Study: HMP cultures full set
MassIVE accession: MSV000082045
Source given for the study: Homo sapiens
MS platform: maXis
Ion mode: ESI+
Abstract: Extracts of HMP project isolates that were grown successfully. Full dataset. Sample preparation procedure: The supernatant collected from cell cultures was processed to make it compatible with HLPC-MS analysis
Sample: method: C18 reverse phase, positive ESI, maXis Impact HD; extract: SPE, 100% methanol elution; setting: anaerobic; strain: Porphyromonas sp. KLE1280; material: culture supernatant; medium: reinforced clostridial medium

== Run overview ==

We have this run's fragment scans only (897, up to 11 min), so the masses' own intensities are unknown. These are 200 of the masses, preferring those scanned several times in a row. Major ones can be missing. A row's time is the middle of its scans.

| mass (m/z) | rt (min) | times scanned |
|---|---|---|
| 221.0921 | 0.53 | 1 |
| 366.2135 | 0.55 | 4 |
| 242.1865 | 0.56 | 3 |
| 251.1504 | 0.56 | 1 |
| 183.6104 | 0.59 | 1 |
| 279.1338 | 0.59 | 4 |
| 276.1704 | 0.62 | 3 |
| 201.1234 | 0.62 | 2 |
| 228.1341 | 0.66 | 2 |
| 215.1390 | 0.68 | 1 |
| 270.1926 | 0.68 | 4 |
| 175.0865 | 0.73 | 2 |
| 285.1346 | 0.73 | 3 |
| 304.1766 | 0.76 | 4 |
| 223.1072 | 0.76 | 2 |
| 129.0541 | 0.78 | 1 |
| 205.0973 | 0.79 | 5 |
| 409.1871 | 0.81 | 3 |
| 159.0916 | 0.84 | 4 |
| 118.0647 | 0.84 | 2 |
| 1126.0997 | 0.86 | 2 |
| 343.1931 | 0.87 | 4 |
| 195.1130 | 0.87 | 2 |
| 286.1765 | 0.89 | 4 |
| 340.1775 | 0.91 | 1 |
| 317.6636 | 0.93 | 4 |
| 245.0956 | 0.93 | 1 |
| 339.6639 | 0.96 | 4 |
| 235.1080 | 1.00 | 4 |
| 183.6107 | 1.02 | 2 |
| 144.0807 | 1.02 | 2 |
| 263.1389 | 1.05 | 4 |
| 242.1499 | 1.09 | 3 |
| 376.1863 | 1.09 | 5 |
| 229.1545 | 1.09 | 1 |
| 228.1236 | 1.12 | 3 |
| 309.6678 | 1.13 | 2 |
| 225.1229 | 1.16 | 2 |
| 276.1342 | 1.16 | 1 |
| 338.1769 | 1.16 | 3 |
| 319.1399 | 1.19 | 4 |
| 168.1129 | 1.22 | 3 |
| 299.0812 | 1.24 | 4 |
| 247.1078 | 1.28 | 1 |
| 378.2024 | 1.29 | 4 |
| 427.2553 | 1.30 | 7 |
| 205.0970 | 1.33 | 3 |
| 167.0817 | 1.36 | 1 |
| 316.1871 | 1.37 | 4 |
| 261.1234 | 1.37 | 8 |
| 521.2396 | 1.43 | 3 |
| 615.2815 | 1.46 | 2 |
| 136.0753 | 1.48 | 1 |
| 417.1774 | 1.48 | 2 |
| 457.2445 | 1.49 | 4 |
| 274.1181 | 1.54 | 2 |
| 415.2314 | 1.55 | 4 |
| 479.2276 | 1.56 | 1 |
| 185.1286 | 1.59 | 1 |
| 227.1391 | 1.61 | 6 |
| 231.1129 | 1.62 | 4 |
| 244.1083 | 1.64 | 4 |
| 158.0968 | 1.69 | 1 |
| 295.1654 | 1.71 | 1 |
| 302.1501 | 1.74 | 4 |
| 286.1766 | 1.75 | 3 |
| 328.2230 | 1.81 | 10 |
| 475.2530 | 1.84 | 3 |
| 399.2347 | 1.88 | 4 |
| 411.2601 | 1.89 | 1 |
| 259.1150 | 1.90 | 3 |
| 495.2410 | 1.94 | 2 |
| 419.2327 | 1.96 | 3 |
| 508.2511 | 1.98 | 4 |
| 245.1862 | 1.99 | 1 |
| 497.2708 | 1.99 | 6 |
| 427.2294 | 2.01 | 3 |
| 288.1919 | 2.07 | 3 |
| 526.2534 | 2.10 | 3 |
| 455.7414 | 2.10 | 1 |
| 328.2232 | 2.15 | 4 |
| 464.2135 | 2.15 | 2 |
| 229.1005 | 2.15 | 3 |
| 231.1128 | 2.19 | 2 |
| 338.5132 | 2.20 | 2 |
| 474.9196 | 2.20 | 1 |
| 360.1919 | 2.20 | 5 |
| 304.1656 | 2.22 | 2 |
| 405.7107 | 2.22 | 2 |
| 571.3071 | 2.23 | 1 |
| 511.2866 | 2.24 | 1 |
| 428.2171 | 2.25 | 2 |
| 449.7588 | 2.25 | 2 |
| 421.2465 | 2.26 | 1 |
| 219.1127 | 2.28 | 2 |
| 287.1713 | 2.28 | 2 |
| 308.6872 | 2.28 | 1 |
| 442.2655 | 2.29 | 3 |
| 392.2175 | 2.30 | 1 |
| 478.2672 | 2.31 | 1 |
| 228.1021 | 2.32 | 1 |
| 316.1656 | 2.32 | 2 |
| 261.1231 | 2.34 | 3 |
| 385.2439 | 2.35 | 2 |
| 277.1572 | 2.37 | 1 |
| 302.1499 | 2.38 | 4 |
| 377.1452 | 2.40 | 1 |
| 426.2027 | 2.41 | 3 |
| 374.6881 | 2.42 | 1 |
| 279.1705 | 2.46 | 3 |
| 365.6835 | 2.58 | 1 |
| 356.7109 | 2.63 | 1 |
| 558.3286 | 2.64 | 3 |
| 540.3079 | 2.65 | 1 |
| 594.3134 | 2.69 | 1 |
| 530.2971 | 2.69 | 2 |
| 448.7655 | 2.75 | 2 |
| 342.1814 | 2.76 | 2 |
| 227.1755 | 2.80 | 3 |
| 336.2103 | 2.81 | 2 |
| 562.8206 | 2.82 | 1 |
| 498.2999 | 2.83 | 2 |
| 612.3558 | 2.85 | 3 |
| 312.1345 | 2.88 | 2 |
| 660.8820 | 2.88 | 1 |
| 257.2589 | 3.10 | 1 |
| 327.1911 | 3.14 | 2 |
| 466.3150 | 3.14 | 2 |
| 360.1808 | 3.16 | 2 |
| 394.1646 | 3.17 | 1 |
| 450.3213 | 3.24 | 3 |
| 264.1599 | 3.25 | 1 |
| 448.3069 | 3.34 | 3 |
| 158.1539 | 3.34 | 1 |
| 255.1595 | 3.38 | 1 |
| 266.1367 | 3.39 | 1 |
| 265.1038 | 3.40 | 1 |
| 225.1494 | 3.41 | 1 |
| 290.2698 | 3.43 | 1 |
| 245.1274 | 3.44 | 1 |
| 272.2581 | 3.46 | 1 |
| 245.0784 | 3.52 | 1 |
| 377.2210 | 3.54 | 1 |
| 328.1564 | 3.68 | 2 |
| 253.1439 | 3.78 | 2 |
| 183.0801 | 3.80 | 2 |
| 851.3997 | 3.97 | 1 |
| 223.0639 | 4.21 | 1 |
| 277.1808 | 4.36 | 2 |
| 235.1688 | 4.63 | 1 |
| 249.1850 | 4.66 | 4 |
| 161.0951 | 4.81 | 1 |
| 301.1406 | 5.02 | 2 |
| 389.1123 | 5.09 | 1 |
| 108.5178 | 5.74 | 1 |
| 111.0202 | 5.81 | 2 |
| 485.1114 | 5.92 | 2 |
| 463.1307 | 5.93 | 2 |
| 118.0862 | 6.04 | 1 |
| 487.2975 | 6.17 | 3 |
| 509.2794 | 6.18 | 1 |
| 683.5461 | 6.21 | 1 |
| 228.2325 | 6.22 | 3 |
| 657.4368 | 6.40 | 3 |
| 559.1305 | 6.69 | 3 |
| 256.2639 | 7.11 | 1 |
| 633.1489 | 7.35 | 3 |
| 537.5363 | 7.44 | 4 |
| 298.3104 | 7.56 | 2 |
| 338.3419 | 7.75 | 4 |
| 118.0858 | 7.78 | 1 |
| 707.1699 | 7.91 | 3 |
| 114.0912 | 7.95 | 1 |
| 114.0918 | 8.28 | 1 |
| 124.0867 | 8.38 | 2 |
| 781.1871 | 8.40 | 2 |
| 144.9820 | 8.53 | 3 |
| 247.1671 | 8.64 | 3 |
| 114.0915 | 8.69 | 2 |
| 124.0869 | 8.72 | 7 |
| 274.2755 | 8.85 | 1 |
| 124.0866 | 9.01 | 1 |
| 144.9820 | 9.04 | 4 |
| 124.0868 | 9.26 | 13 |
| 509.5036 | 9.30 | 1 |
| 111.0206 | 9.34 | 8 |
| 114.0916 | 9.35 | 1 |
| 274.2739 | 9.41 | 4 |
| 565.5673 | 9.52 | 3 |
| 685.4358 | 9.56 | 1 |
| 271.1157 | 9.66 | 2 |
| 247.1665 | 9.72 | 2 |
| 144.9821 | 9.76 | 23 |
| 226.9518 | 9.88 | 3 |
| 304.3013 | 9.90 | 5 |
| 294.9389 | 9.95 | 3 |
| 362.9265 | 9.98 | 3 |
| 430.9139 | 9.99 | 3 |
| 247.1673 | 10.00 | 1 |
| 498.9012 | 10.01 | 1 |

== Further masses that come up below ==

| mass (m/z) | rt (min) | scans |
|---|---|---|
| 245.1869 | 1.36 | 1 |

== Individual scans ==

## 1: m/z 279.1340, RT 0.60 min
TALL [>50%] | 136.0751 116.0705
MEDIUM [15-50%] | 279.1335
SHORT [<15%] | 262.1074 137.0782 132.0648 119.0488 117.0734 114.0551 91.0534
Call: C14H18N2O4, seen as [M+H]+. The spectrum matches tyrosyl-proline, NC(Cc1ccc(O)cc1)C(=O)N1CCCC1C(=O)O (MSI level 2).
Assigned peaks:
m/z 91.0534 C7H7+ benzyl/tropylium
m/z 114.0551 C5H8NO2+ (*N1CCCC1C(=O)O)
m/z 116.0705 C5H10NO2+ (*N1CCCC1C(=O)O)
m/z 119.0488 C8H7O+
m/z 136.0751 C8H10NO+ tyrosine immonium
m/z 262.1074 C14H16NO4+ (NH3 lost)
m/z 279.1335 C14H19N2O4+ precursor

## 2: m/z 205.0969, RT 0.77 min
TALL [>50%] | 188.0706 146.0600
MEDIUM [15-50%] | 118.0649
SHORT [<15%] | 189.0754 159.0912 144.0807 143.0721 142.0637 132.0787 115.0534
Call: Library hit: Tryptophan; C11H12N2O2; [M+H]+; NC(Cc1c[nH]c2ccccc12)C(=O)O.
Assigned peaks:
m/z 115.0534 C9H7+ (C2H6N2O2 lost)
m/z 118.0649 C8H8N+ (*c1c[nH]c2ccccc12)
m/z 142.0637 C10H8N+ (CH5NO2 lost)
m/z 143.0721 C10H9N+•
m/z 144.0807 C10H10N+ (CH3NO2 lost)
m/z 146.0600 C9H8NO+ (C2H5NO lost)
m/z 159.0912 C10H11N2+ tryptophan immonium
m/z 188.0706 C11H10NO2+ (NH3 lost)

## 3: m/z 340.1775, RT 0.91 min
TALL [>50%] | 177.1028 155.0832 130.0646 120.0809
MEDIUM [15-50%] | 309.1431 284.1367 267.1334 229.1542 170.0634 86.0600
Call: [M+H]+ of C18H21N5O2; best candidate, uncertain: Alogliptin, Cn1c(=O)cc(N2CCCC(N)C2)n(Cc2ccccc2C#N)c1=O. This scan alone may not settle the call.
Possible structures for C18H21N5O2 [M+H]+ (probability):
0.54 Alogliptin, Cn1c(=O)cc(N2CCCC(N)C2)n(Cc2ccccc2C#N)c1=O
0.46 other
Assigned peaks:
m/z 86.0600 C4H8NO+
m/z 120.0809 C8H10N+
m/z 130.0646 C9H8N+
m/z 177.1028 C10H13N2O+
m/z 284.1367 C16H18N3O2+ (C2H4N2 lost)

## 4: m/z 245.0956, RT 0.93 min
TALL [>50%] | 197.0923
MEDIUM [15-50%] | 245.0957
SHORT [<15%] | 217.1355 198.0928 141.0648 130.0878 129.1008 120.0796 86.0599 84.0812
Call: Tentatively CSCCC1NC(=O)C2CC(O)CN2C1=O or a related isomer (C10H16N2O3S, [M+H]+). Class: Carboxylic acids and derivatives.
Assigned peaks:
m/z 84.0812 C5H10N+
m/z 141.0648 C6H9N2O2+
m/z 197.0923 C9H13N2O3+ (CH4S lost)
m/z 245.0957 C10H17N2O3S+ precursor

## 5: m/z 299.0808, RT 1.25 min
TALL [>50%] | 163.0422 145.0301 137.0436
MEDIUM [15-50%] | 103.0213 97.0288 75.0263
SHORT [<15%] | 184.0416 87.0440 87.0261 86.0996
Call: [M+H]+ of C11H14N4O4S, probably 5'-Methylthioinosine, CSCC1OC(n2cnc3c(=O)[nH]cnc32)C(O)C1O.
Possible structures for C11H14N4O4S [M+H]+ (probability):
0.82 5'-Methylthioinosine, CSCC1OC(n2cnc3c(=O)[nH]cnc32)C(O)C1O
0.04 CSC1C(O)C(CO)OC1n1cnc2c(=O)[nH]cnc21
0.03 CSC1OC(Cn2cnc3c(=O)[nH]cnc32)C(O)C1O
0.11 other
Assigned peaks:
m/z 75.0263 C3H7S+
m/z 87.0261 C4H7S+
m/z 87.0440 C4H7O2+
m/z 97.0288 C5H5O2+
m/z 103.0213 C4H7OS+
m/z 163.0422 C6H11O3S+ (*C1OC(CSC)C(O)C1O)
m/z 184.0416 C8H10NO2S+

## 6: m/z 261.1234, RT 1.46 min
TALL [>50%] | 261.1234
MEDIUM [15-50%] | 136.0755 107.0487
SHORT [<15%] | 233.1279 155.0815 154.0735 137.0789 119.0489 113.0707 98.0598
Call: C14H16N2O3, [M+H]+: cyclo(tyrosyl-prolyl) or an isomer (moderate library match). O=C1C(Cc2ccc(O)cc2)N=C(O)C2CCCN12. Class: Organic acids and derivatives > Carboxylic acids and derivatives.
Assigned peaks:
m/z 98.0598 C5H8NO+
m/z 107.0487 C7H7O+
m/z 113.0707 C5H9N2O+
m/z 119.0489 C8H7O+
m/z 136.0755 C8H10NO+
m/z 154.0735 C7H10N2O2+•
m/z 155.0815 C7H11N2O2+
m/z 233.1279 C13H17N2O2+ (CO lost)
m/z 261.1234 C14H17N2O3+ precursor

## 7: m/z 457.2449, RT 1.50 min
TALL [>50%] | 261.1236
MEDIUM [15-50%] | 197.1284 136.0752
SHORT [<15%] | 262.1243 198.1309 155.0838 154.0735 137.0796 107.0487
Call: Tentatively Mabetailiamide, CC(C)C1NC(=O)C2CCCN2C(=O)C(Cc2ccc(O)cc2)NC(=O)C2CCCN2C1=O or a related isomer (C24H32N4O5, [M+H]+). Class: Carboxylic acids and derivatives.
Assigned peaks:
m/z 107.0487 C7H7O+
m/z 136.0752 C8H10NO+
m/z 155.0838 C12H11+
m/z 197.1284 C10H17N2O2+
m/z 261.1236 C14H17N2O3+

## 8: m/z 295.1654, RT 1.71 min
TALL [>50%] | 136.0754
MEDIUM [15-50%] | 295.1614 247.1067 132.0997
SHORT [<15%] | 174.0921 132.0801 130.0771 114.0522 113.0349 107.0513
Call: Tentatively H-Tyr-Leu-OH, CC(C)CC(NC(=O)C(N)Cc1ccc(O)cc1)C(=O)O or a related isomer (C15H22N2O4, [M+H]+). Class: Carboxylic acids and derivatives.
Possible structures for C15H22N2O4 [M+H]+ (probability):
0.14 H-Tyr-Leu-OH, CC(C)CC(NC(=O)C(N)Cc1ccc(O)cc1)C(=O)O
0.06 H-Tyr-Ile-OH, CCC(C)C(NC(=O)C(N)Cc1ccc(O)cc1)C(=O)O
0.80 other
Assigned peaks:
m/z 113.0349 C4H5N2O2+
m/z 132.0801 C9H10N+
m/z 136.0754 C8H10NO+
m/z 174.0921 C11H12NO+
m/z 247.1067 C13H15N2O3+
m/z 295.1614 C15H23N2O4+ precursor

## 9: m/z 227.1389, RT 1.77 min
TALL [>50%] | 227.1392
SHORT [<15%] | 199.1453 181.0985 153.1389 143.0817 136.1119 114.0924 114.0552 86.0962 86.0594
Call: cyclo(L-Leu-L-4-Hyp), C11H18N2O3, [M+H]+, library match (level 2). SMILES CC(C)CC1NC(=O)C2CC(O)CN2C1=O Stereochemistry is not determined.
Assigned peaks:
m/z 86.0594 C4H8NO+
m/z 86.0962 C5H12N+
m/z 114.0552 C5H8NO2+
m/z 136.1119 C9H14N+ (C2H5NO3 lost)
m/z 143.0817 C6H11N2O2+ (C5H8O lost)
m/z 153.1389 C9H17N2+ (C2H2O3 lost)
m/z 227.1392 C11H19N2O3+ precursor

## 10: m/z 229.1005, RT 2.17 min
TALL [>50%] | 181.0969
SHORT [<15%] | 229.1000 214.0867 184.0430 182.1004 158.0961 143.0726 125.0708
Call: Tentatively cyclo(methionylpropyl), CSCCC1NC(=O)C2CCCN2C1=O or a related isomer (C10H16N2O2S, [M+H]+). Class: Carboxylic acids and derivatives.
Assigned peaks:
m/z 125.0708 C6H9N2O+
m/z 181.0969 C9H13N2O2+ (CH4S lost)
m/z 184.0430 C8H10NO2S+ (C2H7N lost)
m/z 229.1000 C10H17N2O2S+ precursor

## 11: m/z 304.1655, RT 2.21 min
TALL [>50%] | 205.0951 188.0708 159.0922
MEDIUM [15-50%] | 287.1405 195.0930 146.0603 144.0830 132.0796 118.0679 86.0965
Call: Tentatively tryptophylvaline, CC(C)C(NC(=O)C(N)Cc1c[nH]c2ccccc12)C(=O)O or a related isomer (C16H21N3O3, [M+H]+).
Assigned peaks:
m/z 86.0965 C5H12N+
m/z 132.0796 C9H10N+
m/z 146.0603 C9H8NO+
m/z 159.0922 C10H11N2+
m/z 188.0708 C11H10NO2+
m/z 205.0951 C11H13N2O2+ (C5H9NO lost)

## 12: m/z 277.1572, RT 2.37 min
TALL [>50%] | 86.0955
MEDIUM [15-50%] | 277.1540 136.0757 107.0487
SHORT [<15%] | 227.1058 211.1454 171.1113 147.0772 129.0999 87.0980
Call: Tentatively Cyclo(Tyr-Leu), CC(C)CC1NC(=O)C(Cc2ccc(O)cc2)NC1=O or a related isomer (C15H20N2O3, [M+H]+).
Possible structures for C15H20N2O3 [M+H]+ (probability):
0.41 Cyclo(Tyr-Leu), CC(C)CC1NC(=O)C(Cc2ccc(O)cc2)NC1=O
0.11 CCC(C)C1NC(=O)C(Cc2ccc(O)cc2)NC1=O
0.48 other
Assigned peaks:
m/z 86.0955 C5H12N+
m/z 107.0487 C7H7O+
m/z 136.0757 C8H10NO+
m/z 147.0772 C5H11N2O3+
m/z 171.1113 C8H15N2O2+
m/z 277.1540 C15H21N2O3+ precursor

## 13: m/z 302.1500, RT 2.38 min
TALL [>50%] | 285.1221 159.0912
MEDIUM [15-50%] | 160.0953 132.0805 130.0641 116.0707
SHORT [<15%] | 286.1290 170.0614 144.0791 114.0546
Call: C16H19N3O3, [M+H]+: trp-pro or an isomer (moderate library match). NC(Cc1c[nH]c2ccccc12)C(=O)N1CCCC1C(=O)O. Compound class: Organic acids and derivatives > Carboxylic acids and derivatives.
Assigned peaks:
m/z 132.0805 C9H10N+
m/z 144.0791 C10H10N+
m/z 159.0912 C10H11N2+
m/z 285.1221 C16H17N2O3+ (NH3 lost)

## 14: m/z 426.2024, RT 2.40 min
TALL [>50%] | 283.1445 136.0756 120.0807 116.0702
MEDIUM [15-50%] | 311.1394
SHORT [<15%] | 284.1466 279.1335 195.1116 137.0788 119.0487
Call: [M+H]+ of C23H27N3O5; probably Phe-Tyr-Pro, NC(Cc1ccccc1)C(=O)NC(Cc1ccc(O)cc1)C(=O)N1CCCC1C(=O)O or a near isomer. Class: Carboxylic acids and derivatives.
Assigned peaks:
m/z 116.0702 C5H10NO2+
m/z 119.0487 C8H7O+
m/z 120.0807 C8H10N+
m/z 136.0756 C8H10NO+
m/z 195.1116 C10H15N2O2+
m/z 279.1335 C14H19N2O4+
m/z 283.1445 C17H19N2O2+
m/z 311.1394 C18H19N2O3+

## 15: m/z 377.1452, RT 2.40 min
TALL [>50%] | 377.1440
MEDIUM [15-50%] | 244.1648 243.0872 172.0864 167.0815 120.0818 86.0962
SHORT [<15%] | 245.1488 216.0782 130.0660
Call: [M+H]+ of C17H20N4O6; best candidate, uncertain: Riboflavin, Cc1cc2nc3c(=O)[nH]c(=O)nc-3n(CC(O)C(O)C(O)CO)c2cc1C. Class: Pteridines and derivatives.
Possible structures for C17H20N4O6 [M+H]+ (probability):
0.61 Riboflavin, Cc1cc2nc3c(=O)[nH]c(=O)nc-3n(CC(O)C(O)C(O)CO)c2cc1C
0.14 Cc1ccc2c(nc3c(=O)[nH]c(=O)nc-3n2CC(O)C(O)C(O)CO)c1C
0.04 Cc1ccc2nc3c(=O)[nH]c(=O)nc-3n(CC(O)C(O)C(O)CO)c2c1C
0.21 other
Assigned peaks:
m/z 86.0962 C5H12N+
m/z 130.0660 C9H8N+
m/z 167.0815 C8H11N2O2+
m/z 172.0864 C10H10N3+
m/z 216.0782 C13H12O3+•
m/z 377.1440 C17H21N4O6+ precursor

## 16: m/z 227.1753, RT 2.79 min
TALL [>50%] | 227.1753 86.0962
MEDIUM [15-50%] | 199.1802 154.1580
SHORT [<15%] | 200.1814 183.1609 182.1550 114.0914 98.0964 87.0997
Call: Tentatively Cyclo(L-leucyl-leucyl), CC(C)CC1NC(=O)C(CC(C)C)NC1=O or a related isomer (C12H22N2O2, [M+H]+). Class: Carboxylic acids and derivatives.
Assigned peaks:
m/z 86.0962 C5H12N+
m/z 114.0914 C6H12NO+
m/z 154.1580 C10H20N+ (C2H3NO2 lost)
m/z 199.1802 C11H23N2O+ (CO lost)
m/z 227.1753 C12H23N2O2+ precursor

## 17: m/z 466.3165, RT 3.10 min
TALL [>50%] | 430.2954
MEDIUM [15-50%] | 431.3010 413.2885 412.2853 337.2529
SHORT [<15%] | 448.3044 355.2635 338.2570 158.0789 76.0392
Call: Tentative: glycohyocholic acid (C26H43NO6, [M+H]+), CC(CCC(=O)NCC(=O)O)C1CCC2C3C(O)C(O)C4CC(O)CCC4(C)C3CCC12C, or a close isomer. (Lipids and lipid-like molecules / Steroids and steroid derivatives).
Assigned peaks:
m/z 76.0392 C2H6NO2+
m/z 337.2529 C24H33O+
m/z 355.2635 C24H35O2+
m/z 412.2853 C26H38NO3+ (3 H2O lost)
m/z 430.2954 C26H40NO4+ (2 H2O lost)
m/z 448.3044 C26H42NO5+ (H2O lost)

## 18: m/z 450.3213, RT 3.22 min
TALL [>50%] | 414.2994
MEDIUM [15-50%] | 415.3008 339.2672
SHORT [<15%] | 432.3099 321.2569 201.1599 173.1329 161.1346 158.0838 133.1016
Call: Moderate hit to Glycoursodeoxycholic acid, CC(CCC(=O)NCC(=O)O)C1CCC2C3C(O)CC4CC(O)CCC4(C)C3CCC12C; C26H43NO5 as [M+H]+. The formula is firmer than the structure. Alternative with the same formula: glycodeoxycholic acid (CC(CCC(=O)NCC(=O)O)C1CCC2C3CCC4CC(O)CCC4(C)C3CC(O)C12C).
Assigned peaks:
m/z 173.1329 C13H17+
m/z 321.2569 C24H33+
m/z 339.2672 C24H35O+
m/z 414.2994 C26H40NO3+ (2 H2O lost)
m/z 432.3099 C26H42NO4+ (H2O lost)

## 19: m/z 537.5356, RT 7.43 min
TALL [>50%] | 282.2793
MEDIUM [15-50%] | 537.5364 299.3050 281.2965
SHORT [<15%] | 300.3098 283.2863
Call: Tentatively N-[2-(hexadecanoylamino)ethyl]hexadecanamide, CCCCCCCCCCCCCCCC(=O)NCCNC(=O)CCCCCCCCCCCCCCC or a related isomer (C34H68N2O2, [M+H]+). Class: Fatty Acyls.
Assigned peaks:
m/z 282.2793 C18H36NO+
m/z 299.3050 C18H39N2O+
m/z 537.5364 C34H69N2O2+ precursor

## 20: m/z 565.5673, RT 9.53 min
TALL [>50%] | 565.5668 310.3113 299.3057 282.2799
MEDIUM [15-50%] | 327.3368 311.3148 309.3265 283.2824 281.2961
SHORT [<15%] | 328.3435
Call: [M+H]+ of C36H72N2O2; probably N-[2-(hexadecanoylamino)ethyl]octadecanamide, CCCCCCCCCCCCCCCCCC(=O)NCCNC(=O)CCCCCCCCCCCCCCC or a near isomer. Class: Fatty Acyls.
Assigned peaks:
m/z 281.2961 C18H37N2+
m/z 282.2799 C18H36NO+
m/z 299.3057 C18H39N2O+
m/z 309.3265 C20H41N2+
m/z 310.3113 C20H40NO+
m/z 327.3368 C20H43N2O+
m/z 565.5668 C36H73N2O2+ precursor

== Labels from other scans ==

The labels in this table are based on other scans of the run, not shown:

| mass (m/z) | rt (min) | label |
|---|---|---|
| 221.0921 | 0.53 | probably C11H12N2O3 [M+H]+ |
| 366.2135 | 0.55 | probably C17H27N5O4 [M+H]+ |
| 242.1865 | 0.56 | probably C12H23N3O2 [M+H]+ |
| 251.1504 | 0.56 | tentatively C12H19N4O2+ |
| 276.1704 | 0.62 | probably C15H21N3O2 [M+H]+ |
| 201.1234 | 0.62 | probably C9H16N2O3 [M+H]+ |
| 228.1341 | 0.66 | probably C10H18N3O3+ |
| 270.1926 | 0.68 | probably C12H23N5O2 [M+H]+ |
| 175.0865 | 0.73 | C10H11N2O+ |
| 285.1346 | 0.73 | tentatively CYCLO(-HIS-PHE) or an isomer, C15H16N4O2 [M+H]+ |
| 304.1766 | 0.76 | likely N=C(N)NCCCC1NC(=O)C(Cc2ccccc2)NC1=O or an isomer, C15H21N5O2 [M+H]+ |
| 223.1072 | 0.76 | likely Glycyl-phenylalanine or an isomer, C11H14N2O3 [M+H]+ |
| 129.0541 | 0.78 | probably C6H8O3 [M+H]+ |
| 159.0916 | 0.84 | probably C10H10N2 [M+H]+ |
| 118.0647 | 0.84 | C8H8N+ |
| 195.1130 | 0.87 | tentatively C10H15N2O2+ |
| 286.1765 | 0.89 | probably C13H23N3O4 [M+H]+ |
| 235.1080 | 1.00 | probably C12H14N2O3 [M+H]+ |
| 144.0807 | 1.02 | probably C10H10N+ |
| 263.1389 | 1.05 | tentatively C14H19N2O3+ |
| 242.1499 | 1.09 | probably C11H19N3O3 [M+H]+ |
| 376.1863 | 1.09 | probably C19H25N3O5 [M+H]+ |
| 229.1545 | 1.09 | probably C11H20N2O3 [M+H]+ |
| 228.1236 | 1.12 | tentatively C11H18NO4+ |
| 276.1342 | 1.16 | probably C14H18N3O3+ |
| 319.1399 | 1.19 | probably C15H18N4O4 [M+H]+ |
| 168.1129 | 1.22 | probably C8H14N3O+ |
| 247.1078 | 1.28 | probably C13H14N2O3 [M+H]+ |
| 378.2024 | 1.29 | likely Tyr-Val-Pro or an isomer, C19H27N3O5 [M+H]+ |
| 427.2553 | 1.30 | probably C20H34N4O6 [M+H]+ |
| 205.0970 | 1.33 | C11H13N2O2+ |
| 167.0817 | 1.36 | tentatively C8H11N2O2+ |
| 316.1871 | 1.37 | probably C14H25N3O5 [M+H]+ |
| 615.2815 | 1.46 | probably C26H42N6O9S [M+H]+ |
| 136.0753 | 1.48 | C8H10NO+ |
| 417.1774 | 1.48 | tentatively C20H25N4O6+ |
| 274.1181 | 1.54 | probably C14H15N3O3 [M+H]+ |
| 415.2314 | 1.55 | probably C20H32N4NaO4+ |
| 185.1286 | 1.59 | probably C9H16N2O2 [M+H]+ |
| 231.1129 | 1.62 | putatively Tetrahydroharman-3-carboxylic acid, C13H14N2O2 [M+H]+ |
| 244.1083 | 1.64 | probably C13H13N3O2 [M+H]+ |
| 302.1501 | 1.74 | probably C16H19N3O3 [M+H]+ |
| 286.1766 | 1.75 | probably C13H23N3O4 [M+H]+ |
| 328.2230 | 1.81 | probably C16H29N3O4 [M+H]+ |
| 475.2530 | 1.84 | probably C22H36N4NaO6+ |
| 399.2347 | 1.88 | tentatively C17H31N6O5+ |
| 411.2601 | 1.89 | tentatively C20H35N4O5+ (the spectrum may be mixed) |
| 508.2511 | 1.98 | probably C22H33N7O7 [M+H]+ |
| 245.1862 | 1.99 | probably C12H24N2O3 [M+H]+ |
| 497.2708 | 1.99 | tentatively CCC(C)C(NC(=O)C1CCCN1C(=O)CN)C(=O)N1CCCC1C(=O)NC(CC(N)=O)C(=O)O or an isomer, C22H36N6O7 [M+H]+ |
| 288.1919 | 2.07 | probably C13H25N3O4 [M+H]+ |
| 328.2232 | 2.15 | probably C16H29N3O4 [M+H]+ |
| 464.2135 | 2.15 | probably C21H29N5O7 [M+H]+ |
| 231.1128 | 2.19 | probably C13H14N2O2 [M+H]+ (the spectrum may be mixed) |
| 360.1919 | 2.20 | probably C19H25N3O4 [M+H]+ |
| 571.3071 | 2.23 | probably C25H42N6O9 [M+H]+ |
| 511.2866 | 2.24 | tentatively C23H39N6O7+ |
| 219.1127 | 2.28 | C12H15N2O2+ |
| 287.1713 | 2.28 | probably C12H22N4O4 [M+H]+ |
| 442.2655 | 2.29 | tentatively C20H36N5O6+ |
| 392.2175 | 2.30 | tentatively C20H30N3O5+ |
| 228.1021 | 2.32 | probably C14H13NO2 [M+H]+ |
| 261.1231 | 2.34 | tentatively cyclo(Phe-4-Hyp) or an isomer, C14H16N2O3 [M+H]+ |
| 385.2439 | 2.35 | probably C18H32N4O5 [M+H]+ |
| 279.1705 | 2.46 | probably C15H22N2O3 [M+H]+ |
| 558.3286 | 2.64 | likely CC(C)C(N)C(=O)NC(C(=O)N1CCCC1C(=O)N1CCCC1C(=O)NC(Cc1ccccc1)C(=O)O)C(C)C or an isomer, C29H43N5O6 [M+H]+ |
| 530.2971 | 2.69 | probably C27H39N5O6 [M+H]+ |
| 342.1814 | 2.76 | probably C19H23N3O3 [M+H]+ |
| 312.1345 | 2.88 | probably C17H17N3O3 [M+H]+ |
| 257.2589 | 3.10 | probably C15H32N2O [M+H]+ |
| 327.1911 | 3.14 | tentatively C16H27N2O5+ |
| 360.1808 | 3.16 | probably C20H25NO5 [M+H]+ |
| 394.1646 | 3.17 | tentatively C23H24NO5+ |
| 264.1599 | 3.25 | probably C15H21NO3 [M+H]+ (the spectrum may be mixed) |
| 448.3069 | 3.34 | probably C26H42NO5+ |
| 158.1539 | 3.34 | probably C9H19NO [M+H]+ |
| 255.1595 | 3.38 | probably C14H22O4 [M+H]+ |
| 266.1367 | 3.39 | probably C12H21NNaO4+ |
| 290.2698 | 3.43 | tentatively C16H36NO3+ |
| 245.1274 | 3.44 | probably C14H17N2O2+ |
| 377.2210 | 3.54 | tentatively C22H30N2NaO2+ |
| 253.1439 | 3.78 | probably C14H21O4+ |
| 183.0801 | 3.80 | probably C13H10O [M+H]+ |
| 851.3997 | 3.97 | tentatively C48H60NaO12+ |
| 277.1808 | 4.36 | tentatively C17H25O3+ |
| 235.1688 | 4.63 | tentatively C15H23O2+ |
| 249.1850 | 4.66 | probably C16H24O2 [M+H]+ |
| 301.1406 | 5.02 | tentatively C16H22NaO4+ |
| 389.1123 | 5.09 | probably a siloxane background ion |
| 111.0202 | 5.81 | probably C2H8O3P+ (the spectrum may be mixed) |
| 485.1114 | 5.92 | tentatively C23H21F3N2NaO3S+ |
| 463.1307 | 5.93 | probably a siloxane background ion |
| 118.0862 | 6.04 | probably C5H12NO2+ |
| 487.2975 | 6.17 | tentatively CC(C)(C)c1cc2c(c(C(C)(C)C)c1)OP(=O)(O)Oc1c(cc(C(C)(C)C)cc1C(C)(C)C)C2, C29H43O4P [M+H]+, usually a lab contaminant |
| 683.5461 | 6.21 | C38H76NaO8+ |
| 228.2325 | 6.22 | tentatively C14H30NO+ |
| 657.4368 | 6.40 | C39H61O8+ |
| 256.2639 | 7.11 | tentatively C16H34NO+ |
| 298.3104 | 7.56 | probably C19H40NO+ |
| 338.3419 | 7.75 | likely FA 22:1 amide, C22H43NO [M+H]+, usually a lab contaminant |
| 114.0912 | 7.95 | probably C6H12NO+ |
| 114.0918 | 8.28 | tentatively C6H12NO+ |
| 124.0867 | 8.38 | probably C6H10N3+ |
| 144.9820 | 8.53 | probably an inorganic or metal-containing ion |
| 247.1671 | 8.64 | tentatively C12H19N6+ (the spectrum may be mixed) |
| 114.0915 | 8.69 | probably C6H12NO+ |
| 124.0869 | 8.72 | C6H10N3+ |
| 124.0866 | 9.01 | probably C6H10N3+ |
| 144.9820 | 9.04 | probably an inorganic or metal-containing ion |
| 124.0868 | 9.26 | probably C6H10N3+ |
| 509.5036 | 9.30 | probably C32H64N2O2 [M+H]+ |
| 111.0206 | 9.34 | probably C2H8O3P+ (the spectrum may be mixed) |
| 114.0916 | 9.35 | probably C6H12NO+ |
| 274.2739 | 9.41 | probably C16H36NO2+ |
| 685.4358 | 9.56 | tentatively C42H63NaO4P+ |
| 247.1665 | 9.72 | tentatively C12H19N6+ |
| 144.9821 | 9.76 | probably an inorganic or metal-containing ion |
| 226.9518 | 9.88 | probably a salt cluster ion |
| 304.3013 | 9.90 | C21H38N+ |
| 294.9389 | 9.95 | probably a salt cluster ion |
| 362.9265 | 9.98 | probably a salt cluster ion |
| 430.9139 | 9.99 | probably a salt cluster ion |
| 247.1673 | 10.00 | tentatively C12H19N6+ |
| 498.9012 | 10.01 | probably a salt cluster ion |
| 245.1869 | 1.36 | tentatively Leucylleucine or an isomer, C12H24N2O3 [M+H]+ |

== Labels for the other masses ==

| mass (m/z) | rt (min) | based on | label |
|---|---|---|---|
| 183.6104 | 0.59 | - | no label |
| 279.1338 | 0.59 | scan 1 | putatively tyrosyl-proline, C14H18N2O4 [M+H]+ |
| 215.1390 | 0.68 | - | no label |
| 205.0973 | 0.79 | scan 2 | putatively Tryptophan, C11H12N2O2 [M+H]+ |
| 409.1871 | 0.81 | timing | probably [2M+H]+ of the molecule that gives 205.0973 (putatively Tryptophan) |
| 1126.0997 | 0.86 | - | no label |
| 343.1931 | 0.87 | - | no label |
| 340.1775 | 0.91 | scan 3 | tentatively Alogliptin, C18H21N5O2 [M+H]+ |
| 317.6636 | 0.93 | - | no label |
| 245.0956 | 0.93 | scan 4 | tentatively CSCCC1NC(=O)C2CC(O)CN2C1=O or an isomer, C10H16N2O3S [M+H]+ |
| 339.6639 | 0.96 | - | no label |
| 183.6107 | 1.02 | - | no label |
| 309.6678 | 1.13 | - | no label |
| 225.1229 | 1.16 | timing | probably [M+H-NH3]+ of the molecule that gives 242.1499 (C11H19N3O3) |
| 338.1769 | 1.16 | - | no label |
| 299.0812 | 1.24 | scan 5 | likely 5'-Methylthioinosine, C11H14N4O4S [M+H]+ |
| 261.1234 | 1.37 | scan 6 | tentatively cyclo(tyrosyl-prolyl) or an isomer, C14H16N2O3 [M+H]+ |
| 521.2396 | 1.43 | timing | probably [2M+H]+ of the molecule that gives 261.1234 (tentatively cyclo(tyrosyl-prolyl) or an isomer) |
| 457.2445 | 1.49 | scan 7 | tentatively Mabetailiamide or an isomer, C24H32N4O5 [M+H]+ |
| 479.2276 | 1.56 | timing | probably [M+Na]+ of the molecule that gives 457.2445 (tentatively Mabetailiamide or an isomer) |
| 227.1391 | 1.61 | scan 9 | putatively cyclo(L-Leu-L-4-Hyp) or an isomer, C11H18N2O3 [M+H]+ |
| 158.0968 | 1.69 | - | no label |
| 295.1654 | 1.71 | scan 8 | tentatively H-Tyr-Leu-OH or an isomer, C15H22N2O4 [M+H]+ |
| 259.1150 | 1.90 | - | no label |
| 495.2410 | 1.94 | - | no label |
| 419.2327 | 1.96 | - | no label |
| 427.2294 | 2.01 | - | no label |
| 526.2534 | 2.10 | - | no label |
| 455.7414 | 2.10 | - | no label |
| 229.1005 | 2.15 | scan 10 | tentatively cyclo(methionylpropyl) or an isomer, C10H16N2O2S [M+H]+ |
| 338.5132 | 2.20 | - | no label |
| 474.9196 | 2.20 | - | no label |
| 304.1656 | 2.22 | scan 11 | tentatively tryptophylvaline or an isomer, C16H21N3O3 [M+H]+ |
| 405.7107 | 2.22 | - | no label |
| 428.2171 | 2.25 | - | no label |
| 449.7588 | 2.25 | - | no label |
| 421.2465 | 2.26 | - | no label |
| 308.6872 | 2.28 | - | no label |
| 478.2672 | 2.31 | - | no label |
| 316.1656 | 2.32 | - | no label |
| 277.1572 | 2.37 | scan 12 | tentatively Cyclo(Tyr-Leu) or an isomer, C15H20N2O3 [M+H]+ |
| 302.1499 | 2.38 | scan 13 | tentatively trp-pro or an isomer, C16H19N3O3 [M+H]+ |
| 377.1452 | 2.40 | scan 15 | tentatively Riboflavin, C17H20N4O6 [M+H]+ |
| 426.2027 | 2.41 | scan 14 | likely Phe-Tyr-Pro or an isomer, C23H27N3O5 [M+H]+ |
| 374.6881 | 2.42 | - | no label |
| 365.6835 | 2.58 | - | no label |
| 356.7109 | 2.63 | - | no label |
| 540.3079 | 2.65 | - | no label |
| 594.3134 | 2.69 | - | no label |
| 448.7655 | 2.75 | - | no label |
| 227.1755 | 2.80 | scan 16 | tentatively Cyclo(L-leucyl-leucyl) or an isomer, C12H22N2O2 [M+H]+ |
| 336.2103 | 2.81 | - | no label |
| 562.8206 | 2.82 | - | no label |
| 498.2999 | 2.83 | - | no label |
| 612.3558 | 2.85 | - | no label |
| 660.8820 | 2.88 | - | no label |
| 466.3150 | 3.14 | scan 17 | tentatively glycohyocholic acid or an isomer, C26H43NO6 [M+H]+ |
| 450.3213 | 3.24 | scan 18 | tentatively Glycoursodeoxycholic acid or an isomer, C26H43NO5 [M+H]+ |
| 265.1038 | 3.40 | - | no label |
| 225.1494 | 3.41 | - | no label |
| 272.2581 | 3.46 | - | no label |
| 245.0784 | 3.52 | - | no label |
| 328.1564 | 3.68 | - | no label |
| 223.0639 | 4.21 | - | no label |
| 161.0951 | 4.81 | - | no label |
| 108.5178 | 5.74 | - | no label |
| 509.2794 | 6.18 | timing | probably [M+Na]+ of the molecule that gives 487.2975 (C29H43O4P), usually a lab contaminant |
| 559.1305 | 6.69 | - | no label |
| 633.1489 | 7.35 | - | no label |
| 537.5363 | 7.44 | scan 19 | tentatively N-[2-(hexadecanoylamino)ethyl]hexadecanamide or an isomer, C34H68N2O2 [M+H]+, usually a lab contaminant |
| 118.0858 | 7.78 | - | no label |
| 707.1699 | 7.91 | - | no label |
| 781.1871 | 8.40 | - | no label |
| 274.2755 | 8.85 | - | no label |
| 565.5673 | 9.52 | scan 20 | likely N-[2-(hexadecanoylamino)ethyl]octadecanamide or an isomer, C36H72N2O2 [M+H]+, usually a lab contaminant |
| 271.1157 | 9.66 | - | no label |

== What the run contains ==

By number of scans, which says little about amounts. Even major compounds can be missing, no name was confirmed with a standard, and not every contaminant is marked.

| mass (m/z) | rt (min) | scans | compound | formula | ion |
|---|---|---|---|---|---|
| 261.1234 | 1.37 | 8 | tentatively cyclo(tyrosyl-prolyl) or an isomer | C14H16N2O3 | [M+H]+ |
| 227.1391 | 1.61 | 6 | putatively cyclo(L-Leu-L-4-Hyp) or an isomer | C11H18N2O3 | [M+H]+ |
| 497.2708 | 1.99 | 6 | tentatively CCC(C)C(NC(=O)C1CCCN1C(=O)CN)C(=O)N1CCCC1C(=O)NC(CC(N)=O)C(=O)O or an isomer | C22H36N6O7 | [M+H]+ |
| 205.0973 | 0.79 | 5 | putatively Tryptophan | C11H12N2O2 | [M+H]+ |
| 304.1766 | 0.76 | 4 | likely N=C(N)NCCCC1NC(=O)C(Cc2ccccc2)NC1=O or an isomer | C15H21N5O2 | [M+H]+ |
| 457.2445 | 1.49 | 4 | tentatively Mabetailiamide or an isomer | C24H32N4O5 | [M+H]+ |
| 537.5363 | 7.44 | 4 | tentatively N-[2-(hexadecanoylamino)ethyl]hexadecanamide or an isomer, usually a lab contaminant | C34H68N2O2 | [M+H]+ |
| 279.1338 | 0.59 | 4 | putatively tyrosyl-proline | C14H18N2O4 | [M+H]+ |
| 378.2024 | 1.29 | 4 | likely Tyr-Val-Pro or an isomer | C19H27N3O5 | [M+H]+ |
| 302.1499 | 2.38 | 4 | tentatively trp-pro or an isomer | C16H19N3O3 | [M+H]+ |
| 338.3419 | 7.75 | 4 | likely FA 22:1 amide, usually a lab contaminant | C22H43NO | [M+H]+ |
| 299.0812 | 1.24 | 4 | likely 5'-Methylthioinosine | C11H14N4O4S | [M+H]+ |
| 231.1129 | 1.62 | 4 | putatively Tetrahydroharman-3-carboxylic acid | C13H14N2O2 | [M+H]+ |
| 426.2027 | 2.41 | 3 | likely Phe-Tyr-Pro or an isomer | C23H27N3O5 | [M+H]+ |
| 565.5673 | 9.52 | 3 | likely N-[2-(hexadecanoylamino)ethyl]octadecanamide or an isomer, usually a lab contaminant | C36H72N2O2 | [M+H]+ |
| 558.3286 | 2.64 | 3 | likely CC(C)C(N)C(=O)NC(C(=O)N1CCCC1C(=O)N1CCCC1C(=O)NC(Cc1ccccc1)C(=O)O)C(C)C or an isomer | C29H43N5O6 | [M+H]+ |
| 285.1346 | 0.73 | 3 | tentatively CYCLO(-HIS-PHE) or an isomer | C15H16N4O2 | [M+H]+ |
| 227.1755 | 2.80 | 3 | tentatively Cyclo(L-leucyl-leucyl) or an isomer | C12H22N2O2 | [M+H]+ |
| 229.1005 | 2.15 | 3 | tentatively cyclo(methionylpropyl) or an isomer | C10H16N2O2S | [M+H]+ |
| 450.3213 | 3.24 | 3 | tentatively Glycoursodeoxycholic acid or an isomer | C26H43NO5 | [M+H]+ |
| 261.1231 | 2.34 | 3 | tentatively cyclo(Phe-4-Hyp) or an isomer | C14H16N2O3 | [M+H]+ |
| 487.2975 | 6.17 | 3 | tentatively CC(C)(C)c1cc2c(c(C(C)(C)C)c1)OP(=O)(O)Oc1c(cc(C(C)(C)C)cc1C(C)(C)C)C2, usually a lab contaminant | C29H43O4P | [M+H]+ |
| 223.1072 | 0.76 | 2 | likely Glycyl-phenylalanine or an isomer | C11H14N2O3 | [M+H]+ |
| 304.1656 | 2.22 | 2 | tentatively tryptophylvaline or an isomer | C16H21N3O3 | [M+H]+ |
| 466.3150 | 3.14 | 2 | tentatively glycohyocholic acid or an isomer | C26H43NO6 | [M+H]+ |
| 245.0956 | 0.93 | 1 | tentatively CSCCC1NC(=O)C2CC(O)CN2C1=O or an isomer | C10H16N2O3S | [M+H]+ |
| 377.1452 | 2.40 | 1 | tentatively Riboflavin | C17H20N4O6 | [M+H]+ |
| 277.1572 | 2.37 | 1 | tentatively Cyclo(Tyr-Leu) or an isomer | C15H20N2O3 | [M+H]+ |
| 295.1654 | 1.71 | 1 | tentatively H-Tyr-Leu-OH or an isomer | C15H22N2O4 | [M+H]+ |
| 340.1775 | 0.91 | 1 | tentatively Alogliptin | C18H21N5O2 | [M+H]+ |
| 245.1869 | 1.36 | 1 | tentatively Leucylleucine or an isomer | C12H24N2O3 | [M+H]+ |